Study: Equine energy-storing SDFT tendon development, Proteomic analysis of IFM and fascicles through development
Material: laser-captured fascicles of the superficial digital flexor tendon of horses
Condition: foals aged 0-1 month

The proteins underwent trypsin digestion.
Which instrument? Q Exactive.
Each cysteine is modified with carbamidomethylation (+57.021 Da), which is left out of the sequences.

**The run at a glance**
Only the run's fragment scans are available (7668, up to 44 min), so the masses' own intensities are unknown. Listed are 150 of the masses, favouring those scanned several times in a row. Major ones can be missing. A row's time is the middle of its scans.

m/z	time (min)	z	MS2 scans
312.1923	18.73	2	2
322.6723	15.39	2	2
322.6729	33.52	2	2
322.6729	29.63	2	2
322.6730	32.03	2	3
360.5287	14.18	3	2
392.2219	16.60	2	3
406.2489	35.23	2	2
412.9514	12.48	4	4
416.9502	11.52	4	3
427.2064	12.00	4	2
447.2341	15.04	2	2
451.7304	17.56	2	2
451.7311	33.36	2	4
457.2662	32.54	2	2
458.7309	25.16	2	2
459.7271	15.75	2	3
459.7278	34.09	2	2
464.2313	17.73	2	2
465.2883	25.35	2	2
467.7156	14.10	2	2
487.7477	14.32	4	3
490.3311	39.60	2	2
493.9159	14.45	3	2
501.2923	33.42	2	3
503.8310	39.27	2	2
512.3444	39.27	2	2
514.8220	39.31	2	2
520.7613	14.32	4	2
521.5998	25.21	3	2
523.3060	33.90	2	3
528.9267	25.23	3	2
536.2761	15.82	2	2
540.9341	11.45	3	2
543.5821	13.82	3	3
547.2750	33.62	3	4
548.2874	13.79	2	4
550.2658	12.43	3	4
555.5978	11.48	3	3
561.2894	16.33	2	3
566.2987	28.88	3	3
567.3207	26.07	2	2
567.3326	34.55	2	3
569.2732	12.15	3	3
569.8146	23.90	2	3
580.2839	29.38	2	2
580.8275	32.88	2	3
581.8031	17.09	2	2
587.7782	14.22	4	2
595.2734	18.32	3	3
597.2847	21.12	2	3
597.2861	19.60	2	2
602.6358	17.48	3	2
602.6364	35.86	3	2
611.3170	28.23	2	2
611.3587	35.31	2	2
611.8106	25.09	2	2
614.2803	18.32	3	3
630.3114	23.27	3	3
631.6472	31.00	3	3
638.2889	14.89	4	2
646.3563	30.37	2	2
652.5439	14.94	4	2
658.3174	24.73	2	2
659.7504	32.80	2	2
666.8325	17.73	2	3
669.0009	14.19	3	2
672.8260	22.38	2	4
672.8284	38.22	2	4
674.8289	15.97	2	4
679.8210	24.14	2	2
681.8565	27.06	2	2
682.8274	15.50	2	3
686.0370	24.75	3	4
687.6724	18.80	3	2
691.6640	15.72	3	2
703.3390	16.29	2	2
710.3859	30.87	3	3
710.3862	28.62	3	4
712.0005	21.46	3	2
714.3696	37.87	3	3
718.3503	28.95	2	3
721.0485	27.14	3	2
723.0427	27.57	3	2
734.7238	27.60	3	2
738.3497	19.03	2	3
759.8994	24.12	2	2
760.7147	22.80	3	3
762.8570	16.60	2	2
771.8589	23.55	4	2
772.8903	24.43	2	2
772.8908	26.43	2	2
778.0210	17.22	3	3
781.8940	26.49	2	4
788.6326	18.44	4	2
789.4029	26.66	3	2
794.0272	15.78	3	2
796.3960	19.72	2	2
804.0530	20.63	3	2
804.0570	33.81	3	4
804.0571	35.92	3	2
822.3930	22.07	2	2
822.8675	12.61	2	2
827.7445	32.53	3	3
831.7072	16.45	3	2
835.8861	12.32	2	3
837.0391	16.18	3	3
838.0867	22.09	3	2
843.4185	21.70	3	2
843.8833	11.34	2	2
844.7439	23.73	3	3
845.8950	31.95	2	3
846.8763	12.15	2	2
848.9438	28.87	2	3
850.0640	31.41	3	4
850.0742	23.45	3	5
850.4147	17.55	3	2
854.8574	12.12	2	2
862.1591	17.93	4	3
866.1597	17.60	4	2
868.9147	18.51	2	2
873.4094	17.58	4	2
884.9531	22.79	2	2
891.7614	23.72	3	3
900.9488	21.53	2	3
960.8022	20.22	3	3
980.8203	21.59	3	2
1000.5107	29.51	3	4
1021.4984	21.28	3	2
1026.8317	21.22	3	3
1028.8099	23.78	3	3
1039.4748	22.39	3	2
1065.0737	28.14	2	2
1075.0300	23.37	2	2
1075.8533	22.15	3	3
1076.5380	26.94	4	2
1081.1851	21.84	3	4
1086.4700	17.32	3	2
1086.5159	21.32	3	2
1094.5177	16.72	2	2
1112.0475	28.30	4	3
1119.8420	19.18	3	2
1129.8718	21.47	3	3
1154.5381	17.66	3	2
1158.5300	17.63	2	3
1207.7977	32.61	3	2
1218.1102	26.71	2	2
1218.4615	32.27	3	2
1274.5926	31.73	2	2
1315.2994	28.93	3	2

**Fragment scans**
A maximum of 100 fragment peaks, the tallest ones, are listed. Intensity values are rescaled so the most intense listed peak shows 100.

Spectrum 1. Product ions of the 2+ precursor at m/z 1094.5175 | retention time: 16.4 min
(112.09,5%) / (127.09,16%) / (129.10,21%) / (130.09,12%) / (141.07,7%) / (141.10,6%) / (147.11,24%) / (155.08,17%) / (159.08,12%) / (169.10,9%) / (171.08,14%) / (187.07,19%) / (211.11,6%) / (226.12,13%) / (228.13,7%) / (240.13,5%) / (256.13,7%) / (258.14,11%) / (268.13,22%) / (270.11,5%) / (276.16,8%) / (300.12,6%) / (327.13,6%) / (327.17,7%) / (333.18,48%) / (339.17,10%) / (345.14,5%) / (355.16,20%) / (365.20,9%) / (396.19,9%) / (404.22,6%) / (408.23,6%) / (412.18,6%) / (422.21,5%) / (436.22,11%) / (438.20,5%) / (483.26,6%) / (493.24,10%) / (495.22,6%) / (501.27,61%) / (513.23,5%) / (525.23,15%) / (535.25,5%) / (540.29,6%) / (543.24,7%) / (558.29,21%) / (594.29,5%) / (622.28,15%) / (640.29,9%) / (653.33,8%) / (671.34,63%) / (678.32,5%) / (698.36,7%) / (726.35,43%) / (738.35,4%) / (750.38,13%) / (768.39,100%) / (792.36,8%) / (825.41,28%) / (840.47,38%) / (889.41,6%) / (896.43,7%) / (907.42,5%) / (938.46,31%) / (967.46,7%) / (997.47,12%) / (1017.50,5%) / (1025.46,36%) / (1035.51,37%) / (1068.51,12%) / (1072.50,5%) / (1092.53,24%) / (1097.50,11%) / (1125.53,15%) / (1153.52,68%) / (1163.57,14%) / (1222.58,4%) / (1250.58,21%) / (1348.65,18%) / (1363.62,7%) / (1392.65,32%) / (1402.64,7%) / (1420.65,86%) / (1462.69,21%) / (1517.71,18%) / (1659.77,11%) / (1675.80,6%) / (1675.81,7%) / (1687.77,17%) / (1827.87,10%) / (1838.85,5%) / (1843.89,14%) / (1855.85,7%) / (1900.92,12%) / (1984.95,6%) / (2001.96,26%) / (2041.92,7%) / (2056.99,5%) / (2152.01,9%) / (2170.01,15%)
Peak annotations: 112.09 is imm. R-NH3, 127.09 is internal GP-CO, 129.10 is y(1)-H2O, 130.09 is y(1)-NH3, 141.10 is internal PA-CO, 147.11 is y(1), 155.08 is internal GP, 159.08 is a(2), 169.10 is internal PA, 171.08 is internal P[Oxidation]G, 187.07 is b(2), 211.11 is internal PP[Oxidation], 226.12 is internal GPA, 256.13 is internal TGP, 258.14 is y(2)-H2O, 268.13 is internal GPP[Oxidation], 270.11 is b(3)-H2O, 276.16 is y(2), 300.12 is internal P[Oxidation]GE, 327.13 is b(4)-H2O, 327.17 is internal TGPA, 333.18 is y(3), 339.17 is internal AGPP[Oxidation], 345.14 is b(4), 355.16 is internal EAGP, 396.19 is internal P[Oxidation]GPAG, 404.22 is y(4), 436.22 is internal PP[Oxidation]GPA, 438.20 is internal P[Oxidation]GPP[Oxidation]G, 483.26 is y(5)-H2O, 493.24 is internal PP[Oxidation]GPAG, 495.22 is b(6)-H2O, 501.27 is y(5), 513.23 is b(6), 525.23 is internal P[Oxidation]GEAGP, 535.25 is internal PP[Oxidation]GPP[Oxidation]G, 558.29 is y(6), 653.33 is y(7)-H2O, 671.34 is y(7), 698.36 is a(8), 726.35 is b(8), 750.38 is y(8)-H2O, 768.39 is y(8), 825.41 is y(9), 896.43 is b(10), 938.46 is y(10), 997.47 is a(11), 1017.50 is y(11)-H2O, 1025.46 is b(11), 1035.51 is y(11), 1092.53 is y(12), 1125.53 is a(13), 1153.52 is b(13), 1163.57 is y(13), 1222.58 is a(14), 1250.58 is b(14), 1363.62 is b(15), 1392.65 is a(16), 1402.64 is b(16)-H2O, 1420.65 is b(16), 1462.69 is y(16), 1517.71 is b(17), 1659.77 is a(19), 1675.80 is y(18), 1687.77 is b(19), 1827.87 is a(21), 1843.89 is y(20), 1855.85 is b(21), 1900.92 is y(21), 1984.95 is y(22)-NH3, 2001.96 is y(22), 2041.92 is b(23)
Possible sequences:
1) GETGPAGRP[Oxidation]GEAGPP[Oxidation]GPP[Oxidation]GPAGEK, probability 75%
From: Collagen type I alpha 1 chain (COL1A1, A0A9L0RB71), if the peptide is right

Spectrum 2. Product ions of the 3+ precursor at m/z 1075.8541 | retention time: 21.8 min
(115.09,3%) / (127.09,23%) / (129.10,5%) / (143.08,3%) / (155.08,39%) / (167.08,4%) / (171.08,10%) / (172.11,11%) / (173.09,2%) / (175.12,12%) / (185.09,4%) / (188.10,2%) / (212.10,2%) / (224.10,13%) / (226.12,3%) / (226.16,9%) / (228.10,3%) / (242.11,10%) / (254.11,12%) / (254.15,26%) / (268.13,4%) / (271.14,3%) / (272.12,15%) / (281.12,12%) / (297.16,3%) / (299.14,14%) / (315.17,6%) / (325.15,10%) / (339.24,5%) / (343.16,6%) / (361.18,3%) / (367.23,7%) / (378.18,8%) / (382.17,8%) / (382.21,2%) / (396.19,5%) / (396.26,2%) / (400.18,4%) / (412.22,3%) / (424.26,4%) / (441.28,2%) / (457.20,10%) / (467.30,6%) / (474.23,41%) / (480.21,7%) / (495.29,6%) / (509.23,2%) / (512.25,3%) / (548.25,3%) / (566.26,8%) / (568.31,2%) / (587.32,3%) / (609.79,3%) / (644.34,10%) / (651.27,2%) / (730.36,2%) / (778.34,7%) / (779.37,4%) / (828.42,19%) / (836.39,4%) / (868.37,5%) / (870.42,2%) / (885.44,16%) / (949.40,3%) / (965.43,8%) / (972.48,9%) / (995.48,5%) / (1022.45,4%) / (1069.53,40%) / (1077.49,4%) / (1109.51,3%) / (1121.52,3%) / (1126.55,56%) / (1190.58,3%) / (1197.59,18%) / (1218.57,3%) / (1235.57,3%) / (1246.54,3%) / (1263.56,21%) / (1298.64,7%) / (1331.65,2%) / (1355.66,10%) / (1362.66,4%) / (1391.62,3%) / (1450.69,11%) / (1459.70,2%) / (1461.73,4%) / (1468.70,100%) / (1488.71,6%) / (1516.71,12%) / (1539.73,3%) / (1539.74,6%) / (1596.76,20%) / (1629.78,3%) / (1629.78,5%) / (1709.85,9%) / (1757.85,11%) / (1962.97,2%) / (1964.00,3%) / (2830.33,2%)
Peak annotations: 127.09 is a(2), 143.08 is internal P[Oxidation]G-CO, 155.08 is b(2), 167.08 is internal PS-H2O, 171.08 is internal P[Oxidation]G, 173.09 is internal TA, 175.12 is y(1), 185.09 is internal PS, 224.10 is b(3)-H2O, 226.12 is internal AGP, 242.11 is b(3), 254.11 is internal P[Oxidation]GT-H2O, 254.15 is internal PGV, 268.13 is internal GPP[Oxidation], 271.14 is a(4), 272.12 is internal P[Oxidation]GT, 281.12 is b(4)-H2O, 297.16 is internal KGE-H2O, 299.14 is b(4), 315.17 is internal KGE, 325.15 is internal GPP[Oxidation]G, 343.16 is internal AP[Oxidation]GT, 361.18 is y(3), 367.23 is internal PGVL, 378.18 is b(5)-H2O, 396.19 is b(5), 400.18 is internal P[Oxidation]GTAG, 412.22 is internal KGEP, 424.26 is internal PGVLG, 457.20 is y(4)-NH3, 474.23 is y(4), 480.21 is internal PP[Oxidation]GPD, 495.29 is internal PGVLGA, 509.23 is b(6), 512.25 is internal PDGNK, 548.25 is b(7)-H2O, 566.26 is b(7), 587.32 is y(5), 644.34 is y(6), 778.34 is b(9), 828.42 is y(8), 870.42 is b(20)-H2O^2, 885.44 is y(9), 949.40 is b(11), 972.48 is y(10), 995.48 is y(33)^3, 1069.53 is y(11), 1077.49 is b(12), 1126.55 is y(12), 1197.59 is y(13), 1235.57 is a(14), 1246.54 is b(14)-NH3, 1263.56 is b(14), 1298.64 is y(14), 1355.66 is y(15), 1450.69 is y(16)-H2O, 1468.70 is y(16), 1488.71 is a(17), 1516.71 is b(17), 1539.74 is y(17), 1596.76 is y(18), 1629.78 is b(18), 1709.85 is y(19), 1757.85 is b(20)
Possible sequences:
1) GPSGPP[Oxidation]GPDGNKGEPGVLGAP[Oxidation]GTAGPSGPSGLP[Oxidation]GER, probability 90%
From: Collagen type I alpha 2 chain (COL1A2, F6RTI8)

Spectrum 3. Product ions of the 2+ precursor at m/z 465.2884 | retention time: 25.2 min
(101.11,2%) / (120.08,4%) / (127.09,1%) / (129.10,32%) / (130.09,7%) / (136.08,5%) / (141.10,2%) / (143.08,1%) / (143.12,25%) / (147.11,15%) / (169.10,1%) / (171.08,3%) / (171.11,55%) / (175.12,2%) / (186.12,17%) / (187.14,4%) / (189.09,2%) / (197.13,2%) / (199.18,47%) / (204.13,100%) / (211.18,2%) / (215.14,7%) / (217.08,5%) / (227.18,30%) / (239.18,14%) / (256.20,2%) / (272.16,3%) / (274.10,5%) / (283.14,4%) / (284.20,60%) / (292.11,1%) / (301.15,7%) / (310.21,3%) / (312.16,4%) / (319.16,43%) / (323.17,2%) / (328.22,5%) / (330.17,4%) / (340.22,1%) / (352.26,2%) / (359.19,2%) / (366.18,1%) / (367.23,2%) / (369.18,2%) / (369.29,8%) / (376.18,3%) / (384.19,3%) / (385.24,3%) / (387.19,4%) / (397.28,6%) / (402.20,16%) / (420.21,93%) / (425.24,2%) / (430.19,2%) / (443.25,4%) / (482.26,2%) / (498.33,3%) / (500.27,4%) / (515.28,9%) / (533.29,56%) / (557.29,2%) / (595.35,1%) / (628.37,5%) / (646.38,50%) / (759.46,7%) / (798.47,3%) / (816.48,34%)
Peak annotations: 101.11 is imm. K, 129.10 is y(1)-H2O, 130.09 is y(1)-NH3, 143.12 is a(2), 147.11 is y(1), 171.11 is b(2), 186.12 is y(2)-H2O, 187.14 is internal IT-CO, 189.09 is internal TD-CO, 197.13 is internal IT-H2O, 199.18 is internal IL-CO, 204.13 is y(2), 215.14 is internal IT, 217.08 is internal TD, 227.18 is internal IL, 256.20 is a(3), 274.10 is internal TDG, 284.20 is b(3), 301.15 is y(3)-H2O, 310.21 is internal LIT-H2O, 312.16 is internal ITD-H2O, 319.16 is y(3), 328.22 is internal LIT, 330.17 is internal ITD, 369.29 is a(4), 387.19 is internal ITDG, 397.28 is b(4), 402.20 is y(4)-H2O, 420.21 is y(4), 443.25 is internal LITD, 515.28 is y(5)-H2O, 533.29 is y(5), 628.37 is y(6)-H2O, 646.38 is y(6), 759.46 is y(7), 798.47 is y(8)-H2O, 816.48 is y(8)
Possible sequences:
1) IGILITDGK, probability 99%
From: Collagen alpha-1(XIV) chain (COL14A1, A0A9L0RD15)

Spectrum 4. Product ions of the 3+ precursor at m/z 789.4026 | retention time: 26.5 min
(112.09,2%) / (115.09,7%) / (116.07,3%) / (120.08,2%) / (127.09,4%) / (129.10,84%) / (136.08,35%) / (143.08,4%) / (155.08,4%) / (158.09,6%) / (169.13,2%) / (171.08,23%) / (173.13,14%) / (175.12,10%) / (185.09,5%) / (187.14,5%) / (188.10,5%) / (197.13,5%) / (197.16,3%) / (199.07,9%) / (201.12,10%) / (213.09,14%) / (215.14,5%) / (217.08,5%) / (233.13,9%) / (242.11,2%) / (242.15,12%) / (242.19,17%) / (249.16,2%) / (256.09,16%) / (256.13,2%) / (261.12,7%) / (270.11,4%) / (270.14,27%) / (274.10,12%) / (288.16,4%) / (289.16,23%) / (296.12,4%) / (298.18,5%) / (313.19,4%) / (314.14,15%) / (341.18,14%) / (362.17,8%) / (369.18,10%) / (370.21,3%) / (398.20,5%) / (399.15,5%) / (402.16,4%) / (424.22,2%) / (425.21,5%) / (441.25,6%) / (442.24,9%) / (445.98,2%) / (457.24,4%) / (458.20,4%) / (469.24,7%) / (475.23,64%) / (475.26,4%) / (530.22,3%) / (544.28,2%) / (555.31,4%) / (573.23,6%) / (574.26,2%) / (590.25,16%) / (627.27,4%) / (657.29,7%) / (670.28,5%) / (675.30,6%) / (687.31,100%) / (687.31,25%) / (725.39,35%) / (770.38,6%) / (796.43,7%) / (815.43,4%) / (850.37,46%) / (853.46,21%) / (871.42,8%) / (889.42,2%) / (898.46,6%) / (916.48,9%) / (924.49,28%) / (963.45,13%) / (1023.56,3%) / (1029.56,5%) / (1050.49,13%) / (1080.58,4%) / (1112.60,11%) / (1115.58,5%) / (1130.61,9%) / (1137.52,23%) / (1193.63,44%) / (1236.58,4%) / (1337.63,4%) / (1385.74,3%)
Peak annotations: 112.09 is imm. R-NH3, 136.08 is imm. Y, 158.09 is y(1)-NH3, 173.13 is internal TV-CO, 175.12 is y(1), 185.09 is internal PD-CO, 187.14 is internal TI-CO, 197.13 is internal TI-H2O, 199.07 is internal DT-H2O, 201.12 is internal TV, 213.09 is internal PD, 215.14 is internal TI, 217.08 is internal DT, 233.13 is internal PY-CO, 242.19 is b(2), 261.12 is internal PY, 270.11 is internal PDG, 270.14 is internal TVS-H2O, 288.16 is internal TVS, 289.16 is y(3), 296.12 is internal PDT-H2O, 314.14 is internal PDT, 341.18 is internal KPD, 362.17 is internal TPY, 399.15 is internal PDGE, 458.20 is y(5)-NH3, 475.23 is y(5), 475.26 is internal PYTI, 555.31 is b(5), 573.23 is y(6)-NH3, 590.25 is y(6), 670.28 is y(7)-NH3, 675.30 is internal PDTPYT, 687.31 is y(7), 815.43 is b(7), 850.37 is y(8), 898.46 is b(8)-H2O, 916.48 is b(8), 963.45 is y(9), 1029.56 is b(9), 1050.49 is y(10), 1112.60 is b(10)-H2O, 1130.61 is b(10), 1137.52 is y(11), 1236.58 is y(12), 1337.63 is y(13), 1385.74 is b(13)-H2O
Possible sequences:
1) LKPDTPYTITVSSLYPDGEGGR, probability 99%
From: Collagen alpha-1(XII) chain (COL12A1, A0A3Q2HPX3)

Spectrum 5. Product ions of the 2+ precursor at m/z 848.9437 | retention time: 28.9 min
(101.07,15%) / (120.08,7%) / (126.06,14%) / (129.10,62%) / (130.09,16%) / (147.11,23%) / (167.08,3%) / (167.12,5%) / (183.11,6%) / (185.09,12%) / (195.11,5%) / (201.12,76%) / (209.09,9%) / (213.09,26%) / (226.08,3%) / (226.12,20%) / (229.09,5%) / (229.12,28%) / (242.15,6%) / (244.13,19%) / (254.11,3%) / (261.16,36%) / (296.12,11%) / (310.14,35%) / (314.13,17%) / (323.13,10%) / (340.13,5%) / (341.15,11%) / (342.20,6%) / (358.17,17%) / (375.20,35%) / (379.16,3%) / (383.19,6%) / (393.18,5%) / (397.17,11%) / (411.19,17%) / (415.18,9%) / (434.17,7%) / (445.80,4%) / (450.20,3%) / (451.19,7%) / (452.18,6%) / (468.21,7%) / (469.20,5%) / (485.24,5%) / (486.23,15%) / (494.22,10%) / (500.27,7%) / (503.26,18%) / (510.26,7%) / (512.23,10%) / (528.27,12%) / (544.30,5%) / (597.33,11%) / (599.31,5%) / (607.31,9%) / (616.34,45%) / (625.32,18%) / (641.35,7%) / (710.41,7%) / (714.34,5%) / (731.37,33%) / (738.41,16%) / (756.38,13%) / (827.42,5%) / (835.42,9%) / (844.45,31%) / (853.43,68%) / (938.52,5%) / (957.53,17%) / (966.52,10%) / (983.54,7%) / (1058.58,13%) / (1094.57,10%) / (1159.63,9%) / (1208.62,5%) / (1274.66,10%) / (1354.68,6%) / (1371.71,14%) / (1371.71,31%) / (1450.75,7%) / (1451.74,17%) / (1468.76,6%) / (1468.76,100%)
Peak annotations: 101.07 is imm. Q, 129.10 is y(1)-H2O, 130.09 is y(1)-NH3, 147.11 is y(1), 167.12 is internal PP-CO, 185.09 is internal PD-CO, 195.11 is internal PP, 201.12 is a(2), 213.09 is internal PD, 229.09 is internal NN, 229.12 is b(2), 242.15 is internal LQ, 244.13 is y(2)-NH3, 261.16 is y(2), 296.12 is internal PDT-H2O, 310.14 is internal PPD, 314.13 is internal PDT, 342.20 is internal LLD, 358.17 is y(3)-NH3, 375.20 is y(3), 411.19 is internal PPDT, 415.18 is internal PDTT, 485.24 is y(4)-H2O, 486.23 is y(4)-NH3, 503.26 is y(4), 512.23 is internal PPDTT, 528.27 is internal PDTTL, 599.31 is y(5)-NH3, 616.34 is y(5), 625.32 is internal PPDTTL, 641.35 is internal PDTTLL, 714.34 is y(6)-NH3, 731.37 is y(6), 827.42 is y(7)-NH3, 835.42 is b(8)-H2O, 844.45 is y(7), 853.43 is b(8), 938.52 is a(9), 957.53 is y(8), 966.52 is b(9), 1058.58 is y(9), 1159.63 is y(10), 1274.66 is y(11), 1354.68 is y(12)-NH3, 1371.71 is y(12), 1450.75 is y(13)-H2O, 1451.74 is y(13)-NH3, 1468.76 is y(13)
Possible sequences:
1) DLPPDTTLLDLQNNK, probability 99%
From: Decorin (DCN, O46542)

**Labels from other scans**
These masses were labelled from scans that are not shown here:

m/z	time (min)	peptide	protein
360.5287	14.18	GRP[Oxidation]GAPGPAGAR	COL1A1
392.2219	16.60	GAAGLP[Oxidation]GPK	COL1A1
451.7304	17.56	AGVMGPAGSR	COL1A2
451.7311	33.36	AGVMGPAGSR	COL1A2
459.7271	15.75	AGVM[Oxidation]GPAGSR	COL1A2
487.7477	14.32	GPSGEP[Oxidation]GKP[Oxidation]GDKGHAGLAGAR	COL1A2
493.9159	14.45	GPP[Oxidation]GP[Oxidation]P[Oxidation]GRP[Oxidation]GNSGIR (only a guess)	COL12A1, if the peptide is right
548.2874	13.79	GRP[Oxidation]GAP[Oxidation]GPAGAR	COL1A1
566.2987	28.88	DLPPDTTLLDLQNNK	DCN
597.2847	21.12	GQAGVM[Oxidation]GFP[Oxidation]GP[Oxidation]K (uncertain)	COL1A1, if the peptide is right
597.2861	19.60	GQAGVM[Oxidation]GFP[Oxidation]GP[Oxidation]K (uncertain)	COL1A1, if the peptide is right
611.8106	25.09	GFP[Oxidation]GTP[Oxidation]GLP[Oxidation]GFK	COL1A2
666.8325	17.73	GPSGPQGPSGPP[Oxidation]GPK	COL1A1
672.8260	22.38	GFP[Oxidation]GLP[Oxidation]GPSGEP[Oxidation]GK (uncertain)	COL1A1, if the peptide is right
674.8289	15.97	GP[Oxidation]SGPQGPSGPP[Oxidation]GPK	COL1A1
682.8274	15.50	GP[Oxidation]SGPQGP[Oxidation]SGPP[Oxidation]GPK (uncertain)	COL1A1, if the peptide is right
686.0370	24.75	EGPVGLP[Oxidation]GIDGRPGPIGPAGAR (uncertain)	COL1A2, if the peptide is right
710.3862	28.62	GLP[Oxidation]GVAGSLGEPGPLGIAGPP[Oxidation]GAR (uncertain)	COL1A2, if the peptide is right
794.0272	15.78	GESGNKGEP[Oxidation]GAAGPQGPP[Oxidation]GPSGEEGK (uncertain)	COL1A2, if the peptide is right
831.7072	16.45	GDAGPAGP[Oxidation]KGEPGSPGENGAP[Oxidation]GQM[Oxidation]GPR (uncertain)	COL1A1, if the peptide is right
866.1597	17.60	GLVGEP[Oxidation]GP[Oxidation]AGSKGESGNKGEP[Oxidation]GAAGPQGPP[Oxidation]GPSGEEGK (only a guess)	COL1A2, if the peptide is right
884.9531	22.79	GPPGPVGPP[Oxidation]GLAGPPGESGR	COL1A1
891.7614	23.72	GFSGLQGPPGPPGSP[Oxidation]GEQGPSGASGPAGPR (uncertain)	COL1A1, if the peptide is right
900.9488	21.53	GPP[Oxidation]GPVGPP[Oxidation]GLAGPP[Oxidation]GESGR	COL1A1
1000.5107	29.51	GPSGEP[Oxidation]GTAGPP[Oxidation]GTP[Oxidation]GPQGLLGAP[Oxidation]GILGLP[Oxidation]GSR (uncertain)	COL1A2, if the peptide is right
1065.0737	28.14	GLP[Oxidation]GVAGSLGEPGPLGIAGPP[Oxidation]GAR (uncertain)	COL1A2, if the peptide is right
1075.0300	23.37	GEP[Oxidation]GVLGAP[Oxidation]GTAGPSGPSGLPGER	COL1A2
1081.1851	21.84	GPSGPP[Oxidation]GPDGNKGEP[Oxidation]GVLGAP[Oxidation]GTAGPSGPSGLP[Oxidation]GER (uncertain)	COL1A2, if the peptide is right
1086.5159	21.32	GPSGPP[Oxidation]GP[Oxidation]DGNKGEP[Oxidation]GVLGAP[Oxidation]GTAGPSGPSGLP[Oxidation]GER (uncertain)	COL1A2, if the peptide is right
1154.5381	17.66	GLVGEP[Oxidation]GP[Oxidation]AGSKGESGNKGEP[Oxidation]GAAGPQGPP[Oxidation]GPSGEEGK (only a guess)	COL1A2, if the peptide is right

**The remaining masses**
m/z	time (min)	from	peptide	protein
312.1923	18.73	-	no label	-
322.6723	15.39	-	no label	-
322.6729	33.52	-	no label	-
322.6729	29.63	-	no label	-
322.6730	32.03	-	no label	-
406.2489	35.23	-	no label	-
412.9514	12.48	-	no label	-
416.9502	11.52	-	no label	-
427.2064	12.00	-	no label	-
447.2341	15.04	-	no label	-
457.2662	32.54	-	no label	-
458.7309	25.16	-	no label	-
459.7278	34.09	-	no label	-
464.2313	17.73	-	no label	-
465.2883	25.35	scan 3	IGILITDGK	COL14A1
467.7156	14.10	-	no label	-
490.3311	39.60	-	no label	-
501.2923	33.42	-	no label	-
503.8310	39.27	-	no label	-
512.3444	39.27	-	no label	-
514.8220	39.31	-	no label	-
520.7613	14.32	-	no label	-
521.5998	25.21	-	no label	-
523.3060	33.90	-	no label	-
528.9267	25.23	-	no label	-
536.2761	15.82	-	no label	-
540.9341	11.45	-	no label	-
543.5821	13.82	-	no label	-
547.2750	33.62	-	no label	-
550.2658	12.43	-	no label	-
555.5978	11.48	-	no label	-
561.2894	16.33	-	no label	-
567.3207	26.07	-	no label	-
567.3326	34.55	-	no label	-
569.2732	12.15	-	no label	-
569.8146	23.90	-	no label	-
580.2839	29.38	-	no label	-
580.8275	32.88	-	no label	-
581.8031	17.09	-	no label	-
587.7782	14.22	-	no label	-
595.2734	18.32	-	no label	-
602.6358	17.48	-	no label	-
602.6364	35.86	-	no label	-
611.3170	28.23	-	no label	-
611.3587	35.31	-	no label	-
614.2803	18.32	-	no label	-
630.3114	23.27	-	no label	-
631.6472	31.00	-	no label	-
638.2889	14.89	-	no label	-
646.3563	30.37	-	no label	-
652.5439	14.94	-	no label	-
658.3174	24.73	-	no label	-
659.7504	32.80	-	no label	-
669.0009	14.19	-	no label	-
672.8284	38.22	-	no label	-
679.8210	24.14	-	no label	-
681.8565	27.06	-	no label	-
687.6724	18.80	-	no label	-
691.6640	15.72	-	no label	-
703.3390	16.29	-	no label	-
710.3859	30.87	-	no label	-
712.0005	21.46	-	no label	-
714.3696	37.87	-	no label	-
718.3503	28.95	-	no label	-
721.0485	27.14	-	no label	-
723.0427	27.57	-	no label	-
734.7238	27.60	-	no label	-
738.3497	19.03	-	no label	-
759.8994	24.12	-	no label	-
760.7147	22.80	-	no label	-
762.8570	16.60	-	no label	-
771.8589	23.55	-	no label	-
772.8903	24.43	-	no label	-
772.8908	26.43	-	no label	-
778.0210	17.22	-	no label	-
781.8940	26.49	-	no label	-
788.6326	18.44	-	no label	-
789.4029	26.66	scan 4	LKPDTPYTITVSSLYPDGEGGR	COL12A1
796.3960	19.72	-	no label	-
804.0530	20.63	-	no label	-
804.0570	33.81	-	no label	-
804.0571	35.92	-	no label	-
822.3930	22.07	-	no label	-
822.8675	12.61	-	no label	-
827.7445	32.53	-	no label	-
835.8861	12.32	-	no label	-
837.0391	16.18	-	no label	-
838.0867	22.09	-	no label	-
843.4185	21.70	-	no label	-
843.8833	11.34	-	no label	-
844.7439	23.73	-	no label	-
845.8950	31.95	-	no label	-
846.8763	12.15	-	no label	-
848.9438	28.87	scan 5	DLPPDTTLLDLQNNK	DCN
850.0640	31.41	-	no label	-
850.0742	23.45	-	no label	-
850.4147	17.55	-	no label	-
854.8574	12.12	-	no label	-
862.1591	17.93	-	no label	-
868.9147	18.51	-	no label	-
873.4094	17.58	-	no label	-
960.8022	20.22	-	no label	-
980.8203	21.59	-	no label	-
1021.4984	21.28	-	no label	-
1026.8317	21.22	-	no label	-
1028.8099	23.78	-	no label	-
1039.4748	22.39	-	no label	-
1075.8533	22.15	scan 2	GPSGPP[Oxidation]GPDGNKGEPGVLGAP[Oxidation]GTAGPSGPSGLP[Oxidation]GER	COL1A2
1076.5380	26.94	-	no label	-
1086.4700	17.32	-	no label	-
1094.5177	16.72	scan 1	GETGPAGRP[Oxidation]GEAGPP[Oxidation]GPP[Oxidation]GPAGEK (uncertain)	COL1A1, if the peptide is right
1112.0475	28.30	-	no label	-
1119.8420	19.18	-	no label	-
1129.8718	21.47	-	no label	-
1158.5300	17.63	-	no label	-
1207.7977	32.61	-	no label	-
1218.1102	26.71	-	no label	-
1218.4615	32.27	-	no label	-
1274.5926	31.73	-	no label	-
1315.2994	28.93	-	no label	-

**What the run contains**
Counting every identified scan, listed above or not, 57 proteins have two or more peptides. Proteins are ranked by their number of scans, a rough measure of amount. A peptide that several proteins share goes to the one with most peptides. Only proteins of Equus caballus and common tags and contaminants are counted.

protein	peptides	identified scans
Collagen type I alpha 1 chain (COL1A1, A0A9L0RB71)	93	652
Collagen type I alpha 2 chain (COL1A2, F6RTI8)	75	475
Collagen alpha-1(XII) chain (COL12A1, A0A3Q2HPX3)	99	128
Collagen alpha-3(VI) chain (COL6A3, A0A5F5PTP6)	61	75
Collagen alpha-1(XIV) chain (COL14A1, A0A9L0RD15)	43	55
Vimentin (VIM, F7B5C4)	28	34
Decorin (DCN, O46542)	14	23
Collagen alpha-2(VI) chain (COL6A2, A0A9L0T114)	18	20
Albumin (ALB, P35747)	15	17
Collagen alpha-1(VI) chain (COL6A1, A0A3Q2KM06)	14	17
Keratin, type I cytoskeletal 10 (KRT10, P13645, Homo sapiens), a common contaminant	14	14
Prelamin-A/C (LMNA, A0A9L0R6R8)	14	14
Actin, cytoplasmic 1 (ACTB, P60708)	11	14
Fibromodulin (FMOD, A2Q126)	7	14
Collagen type V alpha 2 chain (COL5A2, A0A9L0RVK7)	11	13
Annexin (ANXA2, A0A9L0RJG1)	10	12
Keratin, type II cytoskeletal 1 (KRT1, P04264, Homo sapiens), a common contaminant	11	11
Cartilage oligomeric matrix protein (COMP, F6U3D3)	11	11
Mimecan (OGN, F6PVJ6)	10	11
Trypsin (P00761, Sus scrofa), a common contaminant	4	10
Keratin, type I cytoskeletal 9 (KRT9, P35527, Homo sapiens), a common contaminant	9	9
Biglycan (BGN, O46403)	6	7
Collagen type II alpha 1 chain (COL2A1, A0A5F5PIB7)	6	7
H2A clustered histone 19 (A0A9L0RJJ9)	6	7
Histone H2B (H2AC8, A0A9L0R2L2)	6	7
Histone H4 (A0A9L0RSJ9)	6	7
Collagen type XI alpha 1 chain (COL11A1, A0A5F5PZG0)	6	6
phosphopyruvate hydratase (ENO1, A0A3Q2IEM4)	6	6
Keratocan (KERA, A0A3Q2H3R3)	5	6
AHNAK nucleoprotein (AHNAK, A0A3Q2HJF2)	5	5
Thrombospondin-1 (THBS1, F6YR34)	5	5
Proline and arginine rich end leucine rich repeat protein (PRELP, A0A5F5PMQ1)	4	5
Galectin (A0A9L0RP68)	3	5
Fibronectin (FN1, Q28377)	4	4
Catalase (CAT, F7D854)	4	4
Annexin (ANXA5, A0A3Q2I5B6)	4	4
H1.4 linker histone, cluster member (H1-4, A0A3Q2GXE1)	4	4
Gelsolin (GSN, Q28372)	3	3
Tenascin (TNC, A0A3Q2HD92)	3	3
Collagen type V alpha 1 chain (COL5A1, A0A5F5PRZ7)	3	3
Serpin family F member 1 (SERPINF1, A0A9L0TIY3)	3	3
Fibrillin-1 (FBN1, A0A9L0STN9)	3	3
Heat shock protein family A (Hsp70) member 1B (HSPA1B, A0A9L0T578)	3	3
Core Histone H2A/H2B/H3 domain-containing protein (F6UU57)	2	3
Serotransferrin (TF, P27425)	2	2
Polyubiquitin-B (UBB, Q8MKD1)	2	2
Superoxide dismutase [Cu-Zn] (SOD1, P00443)	2	2
Annexin A1 (ANXA1, Q8HZM6)	2	2
Collagen type III alpha 1 chain (COL3A1, A0A9L0T3T3)	2	2
ATP synthase subunit alpha (ATP5F1A, F6XUJ2)	2	2
Procollagen C-endopeptidase enhancer (PCOLCE, F6WZ69)	2	2
Ig-like domain-containing protein (H9GZT5)	2	2
Fibulin-5 (FBLN5, A0A3Q2HNH8)	2	2
Caveolae associated protein 1 (CAVIN1, F7CS30)	2	2
Lysyl oxidase homolog (LOX, A0A3Q2H482)	2	2
Glyceraldehyde-3-phosphate dehydrogenase (GAPDH, F6YV40)	2	2
Calmodulin 1 (CALM1, A0A3Q2HKL5)	2	2